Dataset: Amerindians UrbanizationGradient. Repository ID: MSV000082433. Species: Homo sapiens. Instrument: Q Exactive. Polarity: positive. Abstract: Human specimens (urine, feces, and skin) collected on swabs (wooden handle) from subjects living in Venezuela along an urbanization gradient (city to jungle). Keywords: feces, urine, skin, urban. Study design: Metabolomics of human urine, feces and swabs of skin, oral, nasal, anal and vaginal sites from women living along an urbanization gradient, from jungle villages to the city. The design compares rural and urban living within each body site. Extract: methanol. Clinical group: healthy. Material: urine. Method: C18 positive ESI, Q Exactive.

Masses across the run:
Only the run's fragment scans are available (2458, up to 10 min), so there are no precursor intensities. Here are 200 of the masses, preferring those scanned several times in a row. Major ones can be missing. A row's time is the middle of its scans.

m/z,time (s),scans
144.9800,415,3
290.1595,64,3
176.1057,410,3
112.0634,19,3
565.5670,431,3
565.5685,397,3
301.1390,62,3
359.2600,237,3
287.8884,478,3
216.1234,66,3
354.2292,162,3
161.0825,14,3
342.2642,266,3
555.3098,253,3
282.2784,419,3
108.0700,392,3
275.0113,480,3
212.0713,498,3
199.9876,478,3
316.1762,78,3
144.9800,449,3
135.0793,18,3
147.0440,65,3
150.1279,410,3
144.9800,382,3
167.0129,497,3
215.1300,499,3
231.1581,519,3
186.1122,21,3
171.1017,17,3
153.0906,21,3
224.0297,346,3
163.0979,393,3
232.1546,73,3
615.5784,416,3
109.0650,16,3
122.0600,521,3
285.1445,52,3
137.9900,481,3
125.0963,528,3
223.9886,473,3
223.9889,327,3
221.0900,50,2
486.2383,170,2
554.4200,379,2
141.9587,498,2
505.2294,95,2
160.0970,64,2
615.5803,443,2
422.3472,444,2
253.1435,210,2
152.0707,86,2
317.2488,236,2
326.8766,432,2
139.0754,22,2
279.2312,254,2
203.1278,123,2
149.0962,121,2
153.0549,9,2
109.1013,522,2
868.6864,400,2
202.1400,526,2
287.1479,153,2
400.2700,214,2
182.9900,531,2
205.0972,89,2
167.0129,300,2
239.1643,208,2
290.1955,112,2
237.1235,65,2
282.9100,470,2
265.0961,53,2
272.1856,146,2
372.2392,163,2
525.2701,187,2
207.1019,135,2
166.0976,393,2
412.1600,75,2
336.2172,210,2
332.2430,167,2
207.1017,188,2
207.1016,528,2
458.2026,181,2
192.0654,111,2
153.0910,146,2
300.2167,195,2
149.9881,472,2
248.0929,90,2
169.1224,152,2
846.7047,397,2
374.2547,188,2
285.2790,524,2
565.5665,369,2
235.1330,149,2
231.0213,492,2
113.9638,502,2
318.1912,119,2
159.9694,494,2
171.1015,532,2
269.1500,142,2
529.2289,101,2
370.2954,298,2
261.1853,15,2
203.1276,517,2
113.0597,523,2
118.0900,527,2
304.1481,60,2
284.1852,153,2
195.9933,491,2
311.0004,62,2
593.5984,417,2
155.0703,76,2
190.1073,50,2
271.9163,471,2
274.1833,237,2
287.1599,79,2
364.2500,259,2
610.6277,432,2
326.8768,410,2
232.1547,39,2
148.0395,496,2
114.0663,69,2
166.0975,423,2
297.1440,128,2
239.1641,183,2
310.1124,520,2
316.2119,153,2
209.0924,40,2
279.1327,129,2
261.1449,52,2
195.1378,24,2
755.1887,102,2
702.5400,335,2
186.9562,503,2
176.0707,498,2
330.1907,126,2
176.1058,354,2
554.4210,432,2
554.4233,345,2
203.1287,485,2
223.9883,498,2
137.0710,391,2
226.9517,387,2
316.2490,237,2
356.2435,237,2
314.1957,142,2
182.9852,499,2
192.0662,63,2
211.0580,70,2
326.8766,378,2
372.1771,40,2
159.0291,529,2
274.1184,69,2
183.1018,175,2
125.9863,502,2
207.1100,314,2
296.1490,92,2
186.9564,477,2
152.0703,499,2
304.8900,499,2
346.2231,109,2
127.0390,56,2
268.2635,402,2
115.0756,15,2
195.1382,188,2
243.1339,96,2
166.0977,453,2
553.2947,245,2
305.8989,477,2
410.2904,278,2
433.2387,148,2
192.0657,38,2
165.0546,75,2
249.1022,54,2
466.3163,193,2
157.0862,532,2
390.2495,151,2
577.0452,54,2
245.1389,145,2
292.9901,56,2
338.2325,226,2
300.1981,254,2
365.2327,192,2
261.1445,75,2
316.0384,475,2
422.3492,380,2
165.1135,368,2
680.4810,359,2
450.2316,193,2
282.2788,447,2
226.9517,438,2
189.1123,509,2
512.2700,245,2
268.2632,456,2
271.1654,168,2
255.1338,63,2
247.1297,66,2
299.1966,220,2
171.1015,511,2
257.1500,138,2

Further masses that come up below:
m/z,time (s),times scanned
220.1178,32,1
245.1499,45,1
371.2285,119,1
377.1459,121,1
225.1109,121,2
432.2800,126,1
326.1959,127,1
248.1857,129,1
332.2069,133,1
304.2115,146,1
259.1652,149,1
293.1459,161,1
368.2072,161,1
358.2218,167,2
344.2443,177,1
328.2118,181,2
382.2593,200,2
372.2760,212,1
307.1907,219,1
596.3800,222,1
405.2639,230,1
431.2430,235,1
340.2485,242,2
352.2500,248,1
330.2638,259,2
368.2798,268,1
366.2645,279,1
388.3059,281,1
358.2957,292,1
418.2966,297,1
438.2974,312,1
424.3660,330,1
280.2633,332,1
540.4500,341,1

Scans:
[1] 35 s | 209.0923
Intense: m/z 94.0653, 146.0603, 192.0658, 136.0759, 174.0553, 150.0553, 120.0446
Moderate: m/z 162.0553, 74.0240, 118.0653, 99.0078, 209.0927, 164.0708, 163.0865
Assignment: Kynurenine, C10H12N2O3, [M+H]+, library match (level 2). SMILES Nc1ccccc1C(=O)CC(N)C(=O)O.
Peak assignments:
- m/z 74.0240 C2H4NO2+
- m/z 94.0653 C6H8N+
- m/z 99.0078 C4H3O3+
- m/z 118.0653 C8H8N+ (C2H5NO3 lost)
- m/z 120.0446 C7H6NO+ (C3H7NO2 lost)
- m/z 136.0759 C8H10NO+ (C2H3NO2 lost)
- m/z 146.0603 C9H8NO+ (CH5NO2 lost)
- m/z 150.0553 C8H8NO2+ (C2H5NO lost)
- m/z 163.0865 C9H11N2O+ (CH2O2 lost)
- m/z 164.0708 C9H10NO2+ (CH3NO lost)
- m/z 174.0553 C10H8NO2+ (H2O + NH3 lost)
- m/z 192.0658 C10H10NO3+ (NH3 lost)
- m/z 209.0927 C10H13N2O3+ precursor

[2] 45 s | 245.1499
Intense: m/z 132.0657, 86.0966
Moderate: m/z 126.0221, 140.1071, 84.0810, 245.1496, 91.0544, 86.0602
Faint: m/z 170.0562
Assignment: Tentatively CC(C)CC(N)C(=O)N1CC(O)CC1C(=O)O or a related isomer (C11H20N2O4, [M+H]+).
Peak assignments:
- m/z 84.0810 C5H10N+
- m/z 86.0602 C4H8NO+
- m/z 86.0966 C5H12N+
- m/z 91.0544 C7H7+
- m/z 132.0657 C5H10NO3+
- m/z 140.1071 C8H14NO+
- m/z 245.1496 C11H21N2O4+ precursor

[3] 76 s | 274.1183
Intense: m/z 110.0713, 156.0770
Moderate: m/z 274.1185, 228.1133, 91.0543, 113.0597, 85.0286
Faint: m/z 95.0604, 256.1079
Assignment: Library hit: c1ccc(CC(=O)NC(Cc2cnc[nH]2)C(=O)O)cc1; C14H15N3O3; [M+H]+.
Peak assignments:
- m/z 91.0543 C7H7+ benzyl/tropylium
- m/z 95.0604 C5H7N2+
- m/z 110.0713 C5H8N3+ histidine immonium
- m/z 156.0770 C6H10N3O2+
- m/z 228.1133 C13H14N3O+ (CH2O2 lost)
- m/z 256.1079 C14H14N3O2+ (H2O lost)
- m/z 274.1185 C14H16N3O3+ precursor

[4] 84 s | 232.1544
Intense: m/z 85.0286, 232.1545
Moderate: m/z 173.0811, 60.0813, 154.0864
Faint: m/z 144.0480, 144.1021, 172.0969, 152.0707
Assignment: C11H22NO4, seen as [M]+: CAR 4:0.
Peak assignments:
- m/z 60.0813 C3H10N+
- m/z 85.0286 C4H5O2+
- m/z 144.1021 C7H14NO2+ (C4H8O2 lost)
- m/z 173.0811 C8H13O4+ (C3H9N lost)
- m/z 232.1545 C11H22NO4+ precursor

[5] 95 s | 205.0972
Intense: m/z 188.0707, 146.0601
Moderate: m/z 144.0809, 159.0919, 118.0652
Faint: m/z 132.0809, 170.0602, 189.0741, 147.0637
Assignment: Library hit: Tryptophan; C11H12N2O2; [M+H]+; NC(Cc1c[nH]c2ccccc12)C(=O)O. Alternative with the same formula: O=C(O)CNCc1c[nH]c2ccccc12.
Peak assignments:
- m/z 118.0652 C8H8N+ (C3H5NO2 lost)
- m/z 132.0809 C9H10N+ (C2H3NO2 lost)
- m/z 144.0809 C10H10N+ (CH3NO2 lost)
- m/z 146.0601 C9H8NO+ (C2H5NO lost)
- m/z 159.0919 C10H11N2+ (CH2O2 lost)
- m/z 170.0602 C11H8NO+ (H2O + NH3 lost)
- m/z 188.0707 C11H10NO2+ (NH3 lost)

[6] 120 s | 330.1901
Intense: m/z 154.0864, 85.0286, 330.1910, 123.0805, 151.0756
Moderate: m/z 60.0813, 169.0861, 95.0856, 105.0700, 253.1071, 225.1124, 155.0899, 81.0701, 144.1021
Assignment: acylcarnitine; CAR 9:2;O2; C16H27NO6; [M+H]+.
Peak assignments:
- m/z 60.0813 C3H10N+
- m/z 81.0701 C6H9+
- m/z 85.0286 C4H5O2+
- m/z 95.0856 C7H11+
- m/z 105.0700 C8H9+
- m/z 123.0805 C8H11O+
- m/z 144.1021 C7H14NO2+
- m/z 151.0756 C9H11O2+
- m/z 154.0864 C8H12NO2+
- m/z 169.0861 C9H13O3+
- m/z 225.1124 C12H17O4+
- m/z 253.1071 C13H17O5+
- m/z 330.1910 C16H28NO6+ precursor

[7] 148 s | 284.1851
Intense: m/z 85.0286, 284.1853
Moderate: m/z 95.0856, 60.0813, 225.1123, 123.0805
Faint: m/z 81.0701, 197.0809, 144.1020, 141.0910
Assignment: Lipid: CAR 8:2 (C15H25NO4, [M+H]+).
Peak assignments:
- m/z 60.0813 C3H10N+
- m/z 85.0286 C4H5O2+
- m/z 95.0856 C7H11+
- m/z 123.0805 C8H11O+
- m/z 225.1123 C12H17O4+ (C3H9N lost)
- m/z 284.1853 C15H26NO4+ precursor

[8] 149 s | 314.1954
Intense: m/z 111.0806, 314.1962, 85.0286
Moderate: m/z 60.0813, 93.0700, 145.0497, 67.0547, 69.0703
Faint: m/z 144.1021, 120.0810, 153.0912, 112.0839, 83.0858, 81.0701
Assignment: [M+H]+ of CAR 9:2;O, C16H27NO5 (rule-based lipid annotation).
Peak assignments:
- m/z 60.0813 C3H10N+
- m/z 67.0547 C5H7+
- m/z 69.0703 C5H9+
- m/z 85.0286 C4H5O2+
- m/z 93.0700 C7H9+
- m/z 111.0806 C7H11O+
- m/z 144.1021 C7H14NO2+
- m/z 145.0497 C6H9O4+
- m/z 314.1962 C16H28NO5+ precursor

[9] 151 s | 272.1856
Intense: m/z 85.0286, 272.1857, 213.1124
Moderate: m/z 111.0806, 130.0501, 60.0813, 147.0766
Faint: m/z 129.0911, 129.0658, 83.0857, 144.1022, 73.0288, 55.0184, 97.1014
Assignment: CAR 7:1, C14H25NO4, [M+H]+; acylcarnitine by its class-specific fragments.
Peak assignments:
- m/z 60.0813 C3H10N+
- m/z 85.0286 C4H5O2+
- m/z 111.0806 C7H11O+
- m/z 129.0911 C7H13O2+
- m/z 130.0501 C5H8NO3+
- m/z 213.1124 C11H17O4+ (C3H9N lost)
- m/z 272.1857 C14H26NO4+ precursor

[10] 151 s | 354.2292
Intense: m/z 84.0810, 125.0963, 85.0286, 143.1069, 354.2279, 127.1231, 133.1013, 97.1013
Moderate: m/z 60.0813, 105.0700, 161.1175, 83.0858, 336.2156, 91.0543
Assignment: Lipid: CAR 12:3;O (C19H31NO5, [M+H]+).
Peak assignments:
- m/z 60.0813 C3H10N+
- m/z 83.0858 C6H11+
- m/z 84.0810 C5H10N+
- m/z 85.0286 C4H5O2+
- m/z 91.0543 C7H7+
- m/z 97.1013 C7H13+
- m/z 105.0700 C8H9+
- m/z 125.0963 C8H13O+
- m/z 133.1013 C10H13+
- m/z 143.1069 C8H15O2+
- m/z 161.1175 C8H17O3+
- m/z 336.2156 C19H30NO4+ (H2O lost)
- m/z 354.2279 C19H32NO5+ precursor

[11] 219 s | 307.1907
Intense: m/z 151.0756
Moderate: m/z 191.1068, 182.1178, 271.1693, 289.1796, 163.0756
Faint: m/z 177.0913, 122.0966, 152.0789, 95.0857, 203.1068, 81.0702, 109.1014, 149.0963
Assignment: [M+H]+ of C18H26O4; best candidate, uncertain: 5'-Carboxy-gamma-chromanol, Cc1c(O)cc2c(c1C)OC(C)(CCCC(C)C(=O)O)CC2.
Peak assignments:
- m/z 151.0756 C9H11O2+
- m/z 163.0756 C10H11O2+
- m/z 177.0913 C11H13O2+
- m/z 191.1068 C12H15O2+
- m/z 271.1693 C18H23O2+ (2 H2O lost)
- m/z 289.1796 C18H25O3+ (H2O lost)
Ranked candidates for C18H26O4 [M+H]+:
- 5'-Carboxy-gamma-chromanol, Cc1c(O)cc2c(c1C)OC(C)(CCCC(C)C(=O)O)CC2: 53%
- other: 47%

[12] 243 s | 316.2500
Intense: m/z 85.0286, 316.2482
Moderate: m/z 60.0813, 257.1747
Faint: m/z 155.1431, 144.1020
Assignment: C17H33NO4, seen as [M+H]+: CAR 10:0. Branching and the place of the chain on the backbone are not determined.
Peak assignments:
- m/z 60.0813 C3H10N+
- m/z 85.0286 C4H5O2+
- m/z 144.1020 C7H14NO2+
- m/z 155.1431 C10H19O+
- m/z 257.1747 C14H25O4+ (C3H9N lost)
- m/z 316.2482 C17H34NO4+ precursor

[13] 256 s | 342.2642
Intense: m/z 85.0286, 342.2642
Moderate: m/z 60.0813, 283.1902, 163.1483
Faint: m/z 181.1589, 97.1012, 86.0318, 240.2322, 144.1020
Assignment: [M+H]+ of CAR 12:1, C19H35NO4 (rule-based lipid annotation).
Peak assignments:
- m/z 60.0813 C3H10N+
- m/z 85.0286 C4H5O2+
- m/z 163.1483 C12H19+
- m/z 181.1589 C12H21O+
- m/z 283.1902 C16H27O4+ (C3H9N lost)
- m/z 342.2642 C19H36NO4+ precursor

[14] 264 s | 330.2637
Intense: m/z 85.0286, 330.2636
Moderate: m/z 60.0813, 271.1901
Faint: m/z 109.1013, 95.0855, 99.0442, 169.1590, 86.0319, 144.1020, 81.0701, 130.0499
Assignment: CAR 11:0, C18H35NO4, [M+H]+; acylcarnitine by its class-specific fragments.
Peak assignments:
- m/z 60.0813 C3H10N+
- m/z 85.0286 C4H5O2+
- m/z 95.0855 C7H11+
- m/z 99.0442 C5H7O2+
- m/z 109.1013 C8H13+
- m/z 271.1901 C15H27O4+ (C3H9N lost)
- m/z 330.2636 C18H36NO4+ precursor

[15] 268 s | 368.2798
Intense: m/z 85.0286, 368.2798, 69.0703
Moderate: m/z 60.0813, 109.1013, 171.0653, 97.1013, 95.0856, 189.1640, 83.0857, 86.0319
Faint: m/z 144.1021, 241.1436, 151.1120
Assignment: Lipid: CAR 14:2 (C21H37NO4, [M+H]+).
Peak assignments:
- m/z 60.0813 C3H10N+
- m/z 69.0703 C5H9+
- m/z 83.0857 C6H11+
- m/z 85.0286 C4H5O2+
- m/z 95.0856 C7H11+
- m/z 97.1013 C7H13+
- m/z 109.1013 C8H13+
- m/z 144.1021 C7H14NO2+
- m/z 151.1120 C10H15O+
- m/z 171.0653 C8H11O4+
- m/z 189.1640 C14H21+
- m/z 241.1436 C13H21O4+
- m/z 368.2798 C21H38NO4+ precursor

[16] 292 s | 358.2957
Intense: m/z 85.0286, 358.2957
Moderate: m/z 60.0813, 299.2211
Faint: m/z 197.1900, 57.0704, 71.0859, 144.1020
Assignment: Level 3: CAR 13:0 | C20H39NO4 | [M+H]+.
Peak assignments:
- m/z 60.0813 C3H10N+
- m/z 85.0286 C4H5O2+
- m/z 197.1900 C13H25O+
- m/z 299.2211 C17H31O4+ (C3H9N lost)
- m/z 358.2957 C20H40NO4+ precursor

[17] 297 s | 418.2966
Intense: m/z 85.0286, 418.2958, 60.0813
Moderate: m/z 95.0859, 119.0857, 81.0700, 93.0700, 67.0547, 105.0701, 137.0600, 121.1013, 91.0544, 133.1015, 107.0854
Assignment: Tentatively the lipid CAR 18:5 (C25H39NO4, [M+H]+).
Peak assignments:
- m/z 60.0813 C3H10N+
- m/z 67.0547 C5H7+
- m/z 81.0700 C6H9+
- m/z 85.0286 C4H5O2+
- m/z 91.0544 C7H7+
- m/z 93.0700 C7H9+
- m/z 95.0859 C7H11+
- m/z 105.0701 C8H9+
- m/z 107.0854 C8H11+
- m/z 119.0857 C9H11+
- m/z 121.1013 C9H13+
- m/z 133.1015 C10H13+
- m/z 137.0600 C8H9O2+
- m/z 418.2958 C25H40NO4+ precursor

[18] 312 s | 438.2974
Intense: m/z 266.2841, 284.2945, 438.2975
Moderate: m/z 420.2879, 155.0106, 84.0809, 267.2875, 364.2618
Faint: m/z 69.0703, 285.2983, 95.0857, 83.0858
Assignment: LPE O-16:1, C21H44NO6P, [M+H]+ (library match). Double-bond position and branching are not determined.
Peak assignments:
- m/z 83.0858 C6H11+
- m/z 84.0809 C5H10N+
- m/z 95.0857 C7H11+
- m/z 155.0106 C3H8O5P+
- m/z 266.2841 C18H36N+
- m/z 284.2945 C18H38NO+
- m/z 364.2618 C18H39NO4P+ (C3H6O2 lost)
- m/z 420.2879 C21H43NO5P+ (H2O lost)
- m/z 438.2975 C21H45NO6P+ precursor

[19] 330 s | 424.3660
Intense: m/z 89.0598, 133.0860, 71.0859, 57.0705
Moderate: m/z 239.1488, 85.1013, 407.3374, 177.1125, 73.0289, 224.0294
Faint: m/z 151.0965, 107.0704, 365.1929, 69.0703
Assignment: Tentatively Laureth-5, CCCCCCCCCCCCOCCOCCOCCOCCOCCO or a related isomer (C22H46O6, [M+NH4]+).
Peak assignments:
- m/z 57.0705 C4H9+
- m/z 69.0703 C5H9+
- m/z 71.0859 C5H11+
- m/z 73.0289 C3H5O2+
- m/z 85.1013 C6H13+
- m/z 107.0704 C4H11O3+
- m/z 151.0965 C6H15O4+
- m/z 239.1488 C10H23O6+
- m/z 407.3374 C22H47O6+ (NH3 lost)

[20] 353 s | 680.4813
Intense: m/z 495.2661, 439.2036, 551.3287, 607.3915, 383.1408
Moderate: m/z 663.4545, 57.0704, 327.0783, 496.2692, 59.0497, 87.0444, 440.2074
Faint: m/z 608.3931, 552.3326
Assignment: Likely Tris(2,4-di-tert-butylphenyl)phosphate, CC(C)(C)c1ccc(OP(=O)(Oc2ccc(C(C)(C)C)cc2C(C)(C)C)Oc2ccc(C(C)(C)C)cc2C(C)(C)C)c(C(C)(C)C)c1 (C42H63O4P, [M+NH4]+). Likely class: Organic phosphoric acids and derivatives.
Peak assignments:
- m/z 57.0704 C4H9+
- m/z 59.0497 C3H7O+
- m/z 327.0783 C18H16O4P+
- m/z 383.1408 C22H24O4P+
- m/z 439.2036 C26H32O4P+
- m/z 495.2661 C30H40O4P+
- m/z 551.3287 C34H48O4P+
- m/z 607.3915 C38H56O4P+ (C4H11N lost)
- m/z 663.4545 C42H64O4P+ (NH3 lost)
Ranked candidates for C42H63O4P [M+NH4]+:
- Tris(2,4-di-tert-butylphenyl)phosphate, CC(C)(C)c1ccc(OP(=O)(Oc2ccc(C(C)(C)C)cc2C(C)(C)C)Oc2ccc(C(C)(C)C)cc2C(C)(C)C)c(C(C)(C)C)c1: 86%
- other: 14%

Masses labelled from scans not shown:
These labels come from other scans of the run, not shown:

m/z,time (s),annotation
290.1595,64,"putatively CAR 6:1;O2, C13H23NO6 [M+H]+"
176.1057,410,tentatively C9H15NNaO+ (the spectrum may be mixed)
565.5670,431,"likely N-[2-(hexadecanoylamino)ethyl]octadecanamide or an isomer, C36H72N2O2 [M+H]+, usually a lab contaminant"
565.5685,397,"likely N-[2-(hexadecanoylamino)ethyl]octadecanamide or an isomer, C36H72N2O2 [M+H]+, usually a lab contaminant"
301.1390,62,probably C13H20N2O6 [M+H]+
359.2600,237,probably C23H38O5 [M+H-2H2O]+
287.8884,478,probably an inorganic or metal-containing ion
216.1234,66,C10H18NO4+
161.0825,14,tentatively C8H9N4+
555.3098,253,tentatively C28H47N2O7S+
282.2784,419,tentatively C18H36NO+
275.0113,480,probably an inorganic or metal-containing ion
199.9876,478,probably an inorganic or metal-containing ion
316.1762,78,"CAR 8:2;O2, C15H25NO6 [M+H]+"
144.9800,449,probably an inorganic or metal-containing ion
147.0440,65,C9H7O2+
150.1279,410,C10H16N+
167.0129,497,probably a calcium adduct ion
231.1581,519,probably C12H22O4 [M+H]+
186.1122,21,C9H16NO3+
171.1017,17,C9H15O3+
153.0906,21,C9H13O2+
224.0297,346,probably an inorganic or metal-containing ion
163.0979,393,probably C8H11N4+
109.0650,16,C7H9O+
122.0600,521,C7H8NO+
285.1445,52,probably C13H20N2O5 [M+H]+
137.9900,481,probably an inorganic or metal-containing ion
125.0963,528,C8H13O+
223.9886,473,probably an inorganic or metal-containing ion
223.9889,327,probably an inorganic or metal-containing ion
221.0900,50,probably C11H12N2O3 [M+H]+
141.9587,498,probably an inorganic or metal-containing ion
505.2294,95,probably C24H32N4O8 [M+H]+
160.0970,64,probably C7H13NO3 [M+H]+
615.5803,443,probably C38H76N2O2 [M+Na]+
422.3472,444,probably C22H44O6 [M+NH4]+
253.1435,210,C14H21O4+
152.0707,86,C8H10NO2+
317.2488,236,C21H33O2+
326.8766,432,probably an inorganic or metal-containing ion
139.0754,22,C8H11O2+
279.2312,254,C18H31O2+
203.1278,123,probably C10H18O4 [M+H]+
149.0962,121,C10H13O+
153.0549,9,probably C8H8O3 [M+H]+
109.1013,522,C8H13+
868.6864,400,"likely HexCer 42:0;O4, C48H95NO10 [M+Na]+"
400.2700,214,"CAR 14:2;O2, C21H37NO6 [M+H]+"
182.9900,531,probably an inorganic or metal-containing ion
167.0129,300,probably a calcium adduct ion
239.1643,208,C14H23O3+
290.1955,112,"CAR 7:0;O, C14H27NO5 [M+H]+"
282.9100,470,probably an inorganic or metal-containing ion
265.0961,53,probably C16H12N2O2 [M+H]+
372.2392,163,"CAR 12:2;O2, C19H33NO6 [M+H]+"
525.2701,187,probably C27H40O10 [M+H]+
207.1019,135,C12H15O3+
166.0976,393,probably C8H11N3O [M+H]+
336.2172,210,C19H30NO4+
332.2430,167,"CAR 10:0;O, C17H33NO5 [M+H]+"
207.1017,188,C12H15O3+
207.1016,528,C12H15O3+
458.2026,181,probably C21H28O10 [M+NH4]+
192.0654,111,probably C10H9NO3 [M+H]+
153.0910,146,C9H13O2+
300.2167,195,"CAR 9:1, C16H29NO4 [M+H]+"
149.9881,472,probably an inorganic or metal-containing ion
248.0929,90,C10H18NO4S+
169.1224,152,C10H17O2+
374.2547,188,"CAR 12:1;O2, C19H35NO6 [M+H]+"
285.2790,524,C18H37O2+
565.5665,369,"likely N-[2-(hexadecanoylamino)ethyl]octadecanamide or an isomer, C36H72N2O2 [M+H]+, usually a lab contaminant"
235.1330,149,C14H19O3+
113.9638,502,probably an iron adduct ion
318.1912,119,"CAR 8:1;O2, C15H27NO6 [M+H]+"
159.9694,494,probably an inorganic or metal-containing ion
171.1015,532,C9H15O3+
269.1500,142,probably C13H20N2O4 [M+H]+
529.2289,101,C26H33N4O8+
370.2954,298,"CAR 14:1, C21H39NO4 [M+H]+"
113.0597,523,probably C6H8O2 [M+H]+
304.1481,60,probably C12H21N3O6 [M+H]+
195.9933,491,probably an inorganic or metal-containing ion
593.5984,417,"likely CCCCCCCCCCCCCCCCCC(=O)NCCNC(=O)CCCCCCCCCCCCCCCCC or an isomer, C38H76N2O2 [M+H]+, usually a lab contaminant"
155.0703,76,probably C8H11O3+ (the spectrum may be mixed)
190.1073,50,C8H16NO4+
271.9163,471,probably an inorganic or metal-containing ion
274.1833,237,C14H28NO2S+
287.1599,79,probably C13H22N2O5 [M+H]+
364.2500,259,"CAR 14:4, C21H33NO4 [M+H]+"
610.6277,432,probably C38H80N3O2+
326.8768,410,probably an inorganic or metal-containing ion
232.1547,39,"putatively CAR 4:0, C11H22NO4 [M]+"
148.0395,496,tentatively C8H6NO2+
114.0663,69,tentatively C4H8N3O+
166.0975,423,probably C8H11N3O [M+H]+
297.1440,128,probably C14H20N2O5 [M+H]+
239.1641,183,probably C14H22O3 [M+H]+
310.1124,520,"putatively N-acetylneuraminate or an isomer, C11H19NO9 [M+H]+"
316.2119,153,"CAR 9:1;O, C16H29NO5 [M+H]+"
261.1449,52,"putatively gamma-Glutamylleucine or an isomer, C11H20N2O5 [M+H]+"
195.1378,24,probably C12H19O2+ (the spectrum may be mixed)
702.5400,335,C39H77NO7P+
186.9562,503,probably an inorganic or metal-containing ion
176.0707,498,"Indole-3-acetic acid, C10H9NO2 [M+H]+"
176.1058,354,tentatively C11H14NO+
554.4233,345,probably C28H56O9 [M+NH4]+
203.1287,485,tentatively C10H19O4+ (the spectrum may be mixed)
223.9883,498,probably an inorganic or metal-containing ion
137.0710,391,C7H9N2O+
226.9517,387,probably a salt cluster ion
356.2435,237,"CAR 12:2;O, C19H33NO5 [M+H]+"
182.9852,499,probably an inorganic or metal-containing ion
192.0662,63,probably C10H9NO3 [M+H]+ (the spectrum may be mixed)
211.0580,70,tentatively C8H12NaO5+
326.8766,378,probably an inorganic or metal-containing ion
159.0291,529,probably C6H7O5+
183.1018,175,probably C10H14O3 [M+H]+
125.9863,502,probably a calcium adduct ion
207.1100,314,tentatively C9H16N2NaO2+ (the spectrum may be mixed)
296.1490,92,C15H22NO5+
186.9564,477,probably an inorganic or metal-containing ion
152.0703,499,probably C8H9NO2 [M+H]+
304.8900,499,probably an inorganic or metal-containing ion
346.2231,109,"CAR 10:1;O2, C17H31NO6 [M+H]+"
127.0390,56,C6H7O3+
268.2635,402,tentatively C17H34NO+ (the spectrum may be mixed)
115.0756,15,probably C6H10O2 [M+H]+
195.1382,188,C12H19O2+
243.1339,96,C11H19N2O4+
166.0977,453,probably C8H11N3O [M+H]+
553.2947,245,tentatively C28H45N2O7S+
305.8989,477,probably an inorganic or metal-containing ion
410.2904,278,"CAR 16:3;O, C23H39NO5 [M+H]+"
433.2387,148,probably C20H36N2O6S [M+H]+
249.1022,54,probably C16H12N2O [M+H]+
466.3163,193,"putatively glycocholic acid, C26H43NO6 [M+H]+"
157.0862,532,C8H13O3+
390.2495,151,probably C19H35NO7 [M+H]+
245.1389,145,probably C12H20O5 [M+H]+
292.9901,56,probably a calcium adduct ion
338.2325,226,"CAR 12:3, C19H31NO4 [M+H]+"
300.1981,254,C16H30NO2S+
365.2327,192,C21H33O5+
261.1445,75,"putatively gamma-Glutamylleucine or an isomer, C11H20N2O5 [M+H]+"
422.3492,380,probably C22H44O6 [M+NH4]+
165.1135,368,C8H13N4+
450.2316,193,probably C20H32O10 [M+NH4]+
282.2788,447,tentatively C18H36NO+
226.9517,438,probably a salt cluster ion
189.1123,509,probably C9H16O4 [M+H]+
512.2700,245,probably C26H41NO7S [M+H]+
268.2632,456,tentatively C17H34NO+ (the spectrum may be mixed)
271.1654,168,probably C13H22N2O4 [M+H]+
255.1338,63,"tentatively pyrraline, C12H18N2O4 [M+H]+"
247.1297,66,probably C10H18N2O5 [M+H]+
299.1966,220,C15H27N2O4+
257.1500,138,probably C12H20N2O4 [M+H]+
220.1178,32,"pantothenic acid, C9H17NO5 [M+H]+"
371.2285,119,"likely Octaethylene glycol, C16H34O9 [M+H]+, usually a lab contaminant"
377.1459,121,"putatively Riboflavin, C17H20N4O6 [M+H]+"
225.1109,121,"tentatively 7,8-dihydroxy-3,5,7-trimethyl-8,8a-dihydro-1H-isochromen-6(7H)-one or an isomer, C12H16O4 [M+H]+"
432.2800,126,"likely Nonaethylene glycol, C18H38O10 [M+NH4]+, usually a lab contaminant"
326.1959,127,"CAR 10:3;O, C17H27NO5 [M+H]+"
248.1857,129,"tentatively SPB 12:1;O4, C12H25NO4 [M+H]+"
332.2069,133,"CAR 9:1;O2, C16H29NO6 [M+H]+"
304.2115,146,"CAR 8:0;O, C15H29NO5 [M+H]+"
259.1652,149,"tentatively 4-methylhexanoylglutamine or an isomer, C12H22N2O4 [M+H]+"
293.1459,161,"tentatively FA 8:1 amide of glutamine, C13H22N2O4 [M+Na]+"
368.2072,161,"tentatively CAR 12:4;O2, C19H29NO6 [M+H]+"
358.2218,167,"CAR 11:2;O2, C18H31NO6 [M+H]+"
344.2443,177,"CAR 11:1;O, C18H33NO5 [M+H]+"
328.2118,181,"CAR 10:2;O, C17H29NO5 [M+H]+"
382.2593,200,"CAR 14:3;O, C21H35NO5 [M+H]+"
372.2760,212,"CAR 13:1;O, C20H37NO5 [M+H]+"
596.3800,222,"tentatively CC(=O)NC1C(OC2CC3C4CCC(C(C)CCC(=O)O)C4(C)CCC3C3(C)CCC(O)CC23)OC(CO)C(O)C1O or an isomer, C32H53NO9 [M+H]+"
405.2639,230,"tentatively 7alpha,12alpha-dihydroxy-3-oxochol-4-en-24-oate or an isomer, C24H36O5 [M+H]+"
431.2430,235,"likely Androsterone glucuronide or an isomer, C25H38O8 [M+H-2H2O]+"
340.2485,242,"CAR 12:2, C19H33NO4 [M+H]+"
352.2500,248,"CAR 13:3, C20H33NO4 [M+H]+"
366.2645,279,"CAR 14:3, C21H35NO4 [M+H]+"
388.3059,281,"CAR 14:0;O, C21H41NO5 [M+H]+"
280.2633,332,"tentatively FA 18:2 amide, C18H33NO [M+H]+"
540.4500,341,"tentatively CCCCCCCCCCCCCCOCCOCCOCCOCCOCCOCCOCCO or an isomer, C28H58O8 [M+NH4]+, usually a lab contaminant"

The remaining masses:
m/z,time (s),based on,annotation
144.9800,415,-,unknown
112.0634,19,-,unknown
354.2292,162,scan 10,"CAR 12:3;O, C19H31NO5 [M+H]+"
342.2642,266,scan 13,"CAR 12:1, C19H35NO4 [M+H]+"
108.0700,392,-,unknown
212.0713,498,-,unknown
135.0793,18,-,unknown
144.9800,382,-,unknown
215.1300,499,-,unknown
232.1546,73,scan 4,"putatively CAR 4:0, C11H22NO4 [M]+"
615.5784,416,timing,"probably [M+Na]+ of the molecule that gives 593.5984 (C38H76N2O2), usually a lab contaminant"
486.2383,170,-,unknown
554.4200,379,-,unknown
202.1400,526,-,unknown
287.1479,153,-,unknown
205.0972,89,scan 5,"putatively Tryptophan or an isomer, C11H12N2O2 [M+H]+"
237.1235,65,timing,probably [M+H-H2O]+ of the molecule that gives 255.1338 (tentatively pyrraline)
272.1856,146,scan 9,"CAR 7:1, C14H25NO4 [M+H]+"
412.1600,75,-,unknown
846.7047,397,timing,probably [M+H]+ of the molecule that gives 868.6864 (likely HexCer 42:0;O4)
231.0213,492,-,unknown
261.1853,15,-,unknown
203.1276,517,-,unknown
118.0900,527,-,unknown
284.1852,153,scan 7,"CAR 8:2, C15H25NO4 [M+H]+"
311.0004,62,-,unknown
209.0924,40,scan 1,"putatively Kynurenine, C10H12N2O3 [M+H]+"
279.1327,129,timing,probably [M+H-H2O]+ of the molecule that gives 297.1440 (C14H20N2O5)
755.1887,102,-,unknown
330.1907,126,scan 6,"CAR 9:2;O2, C16H27NO6 [M+H]+"
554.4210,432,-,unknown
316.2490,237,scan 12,"putatively CAR 10:0, C17H33NO4 [M+H]+"
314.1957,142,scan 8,"CAR 9:2;O, C16H27NO5 [M+H]+"
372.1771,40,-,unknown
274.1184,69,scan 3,"putatively O=C(Cc1ccccc1)NC(Cc1cnc[nH]1)C(=O)O, C14H15N3O3 [M+H]+"
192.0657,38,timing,probably [M+H-NH3]+ of the molecule that gives 209.0924 (putatively Kynurenine)
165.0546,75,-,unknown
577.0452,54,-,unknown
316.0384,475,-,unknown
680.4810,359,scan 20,"likely Tris(2,4-di-tert-butylphenyl)phosphate, C42H63O4P [M+NH4]+, usually a lab contaminant"
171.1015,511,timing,probably [M+H-H2O]+ of the molecule that gives 189.1123 (C9H16O4)
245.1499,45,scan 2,"tentatively CC(C)CC(N)C(=O)N1CC(O)CC1C(=O)O or an isomer, C11H20N2O4 [M+H]+"
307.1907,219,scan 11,"tentatively 5'-Carboxy-gamma-chromanol, C18H26O4 [M+H]+"
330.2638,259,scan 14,"CAR 11:0, C18H35NO4 [M+H]+"
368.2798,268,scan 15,"CAR 14:2, C21H37NO4 [M+H]+"
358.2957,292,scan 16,"CAR 13:0, C20H39NO4 [M+H]+"
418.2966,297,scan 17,"tentatively CAR 18:5, C25H39NO4 [M+H]+"
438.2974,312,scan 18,"putatively LPE O-16:1, C21H44NO6P [M+H]+"
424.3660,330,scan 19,"tentatively Laureth-5 or an isomer, C22H46O6 [M+NH4]+, usually a lab contaminant"

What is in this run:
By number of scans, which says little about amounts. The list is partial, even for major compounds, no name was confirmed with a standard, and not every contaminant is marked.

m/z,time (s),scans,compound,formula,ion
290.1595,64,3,putatively CAR 6:1;O2,C13H23NO6,[M+H]+
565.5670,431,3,"likely N-[2-(hexadecanoylamino)ethyl]octadecanamide or an isomer, usually a lab contaminant",C36H72N2O2,[M+H]+
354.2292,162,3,CAR 12:3;O,C19H31NO5,[M+H]+
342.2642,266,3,CAR 12:1,C19H35NO4,[M+H]+
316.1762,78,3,CAR 8:2;O2,C15H25NO6,[M+H]+
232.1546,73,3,putatively CAR 4:0,C11H22NO4,[M]+
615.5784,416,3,"likely CCCCCCCCCCCCCCCCCC(=O)NCCNC(=O)CCCCCCCCCCCCCCCCC or an isomer, usually a lab contaminant",C38H76N2O2,probably [M+Na]+
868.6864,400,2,likely HexCer 42:0;O4,C48H95NO10,[M+Na]+
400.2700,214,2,CAR 14:2;O2,C21H37NO6,[M+H]+
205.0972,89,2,putatively Tryptophan or an isomer,C11H12N2O2,[M+H]+
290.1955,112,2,CAR 7:0;O,C14H27NO5,[M+H]+
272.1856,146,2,CAR 7:1,C14H25NO4,[M+H]+
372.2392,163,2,CAR 12:2;O2,C19H33NO6,[M+H]+
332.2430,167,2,CAR 10:0;O,C17H33NO5,[M+H]+
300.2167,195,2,CAR 9:1,C16H29NO4,[M+H]+
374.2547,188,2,CAR 12:1;O2,C19H35NO6,[M+H]+
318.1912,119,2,CAR 8:1;O2,C15H27NO6,[M+H]+
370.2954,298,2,CAR 14:1,C21H39NO4,[M+H]+
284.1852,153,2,CAR 8:2,C15H25NO4,[M+H]+
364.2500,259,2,CAR 14:4,C21H33NO4,[M+H]+
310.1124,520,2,putatively N-acetylneuraminate or an isomer,C11H19NO9,[M+H]+
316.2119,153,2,CAR 9:1;O,C16H29NO5,[M+H]+
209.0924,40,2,putatively Kynurenine,C10H12N2O3,[M+H]+
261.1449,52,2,putatively gamma-Glutamylleucine or an isomer,C11H20N2O5,[M+H]+
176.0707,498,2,Indole-3-acetic acid,C10H9NO2,[M+H]+
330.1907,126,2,CAR 9:2;O2,C16H27NO6,[M+H]+
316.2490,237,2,putatively CAR 10:0,C17H33NO4,[M+H]+
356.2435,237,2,CAR 12:2;O,C19H33NO5,[M+H]+
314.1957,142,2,CAR 9:2;O,C16H27NO5,[M+H]+
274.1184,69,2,putatively O=C(Cc1ccccc1)NC(Cc1cnc[nH]1)C(=O)O,C14H15N3O3,[M+H]+
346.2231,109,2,CAR 10:1;O2,C17H31NO6,[M+H]+
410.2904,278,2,CAR 16:3;O,C23H39NO5,[M+H]+
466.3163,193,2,putatively glycocholic acid,C26H43NO6,[M+H]+
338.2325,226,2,CAR 12:3,C19H31NO4,[M+H]+
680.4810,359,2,"likely Tris(2,4-di-tert-butylphenyl)phosphate, usually a lab contaminant",C42H63O4P,[M+NH4]+
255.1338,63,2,tentatively pyrraline,C12H18N2O4,[M+H]+
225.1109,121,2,"tentatively 7,8-dihydroxy-3,5,7-trimethyl-8,8a-dihydro-1H-isochromen-6(7H)-one or an isomer",C12H16O4,[M+H]+
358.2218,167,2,CAR 11:2;O2,C18H31NO6,[M+H]+
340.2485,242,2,CAR 12:2,C19H33NO4,[M+H]+
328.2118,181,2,CAR 10:2;O,C17H29NO5,[M+H]+
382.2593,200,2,CAR 14:3;O,C21H35NO5,[M+H]+
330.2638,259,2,CAR 11:0,C18H35NO4,[M+H]+
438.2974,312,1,putatively LPE O-16:1,C21H44NO6P,[M+H]+
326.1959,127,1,CAR 10:3;O,C17H27NO5,[M+H]+
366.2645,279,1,CAR 14:3,C21H35NO4,[M+H]+
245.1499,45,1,tentatively CC(C)CC(N)C(=O)N1CC(O)CC1C(=O)O or an isomer,C11H20N2O4,[M+H]+
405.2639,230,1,"tentatively 7alpha,12alpha-dihydroxy-3-oxochol-4-en-24-oate or an isomer",C24H36O5,[M+H]+
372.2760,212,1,CAR 13:1;O,C20H37NO5,[M+H]+
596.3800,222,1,tentatively CC(=O)NC1C(OC2CC3C4CCC(C(C)CCC(=O)O)C4(C)CCC3C3(C)CCC(O)CC23)OC(CO)C(O)C1O or an isomer,C32H53NO9,[M+H]+
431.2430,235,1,likely Androsterone glucuronide or an isomer,C25H38O8,[M+H-2H2O]+
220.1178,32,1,pantothenic acid,C9H17NO5,[M+H]+
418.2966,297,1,tentatively CAR 18:5,C25H39NO4,[M+H]+
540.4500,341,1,"tentatively CCCCCCCCCCCCCCOCCOCCOCCOCCOCCOCCOCCO or an isomer, usually a lab contaminant",C28H58O8,[M+NH4]+
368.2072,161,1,tentatively CAR 12:4;O2,C19H29NO6,[M+H]+
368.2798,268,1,CAR 14:2,C21H37NO4,[M+H]+
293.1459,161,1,tentatively FA 8:1 amide of glutamine,C13H22N2O4,[M+Na]+
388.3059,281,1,CAR 14:0;O,C21H41NO5,[M+H]+
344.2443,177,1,CAR 11:1;O,C18H33NO5,[M+H]+
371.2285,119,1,"likely Octaethylene glycol, usually a lab contaminant",C16H34O9,[M+H]+
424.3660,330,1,"tentatively Laureth-5 or an isomer, usually a lab contaminant",C22H46O6,[M+NH4]+
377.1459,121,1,putatively Riboflavin,C17H20N4O6,[M+H]+
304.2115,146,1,CAR 8:0;O,C15H29NO5,[M+H]+
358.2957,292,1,CAR 13:0,C20H39NO4,[M+H]+
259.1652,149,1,tentatively 4-methylhexanoylglutamine or an isomer,C12H22N2O4,[M+H]+
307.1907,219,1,tentatively 5'-Carboxy-gamma-chromanol,C18H26O4,[M+H]+
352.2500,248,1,CAR 13:3,C20H33NO4,[M+H]+
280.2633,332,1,tentatively FA 18:2 amide,C18H33NO,[M+H]+
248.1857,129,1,tentatively SPB 12:1;O4,C12H25NO4,[M+H]+
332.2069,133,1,CAR 9:1;O2,C16H29NO6,[M+H]+
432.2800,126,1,"likely Nonaethylene glycol, usually a lab contaminant",C18H38O10,[M+NH4]+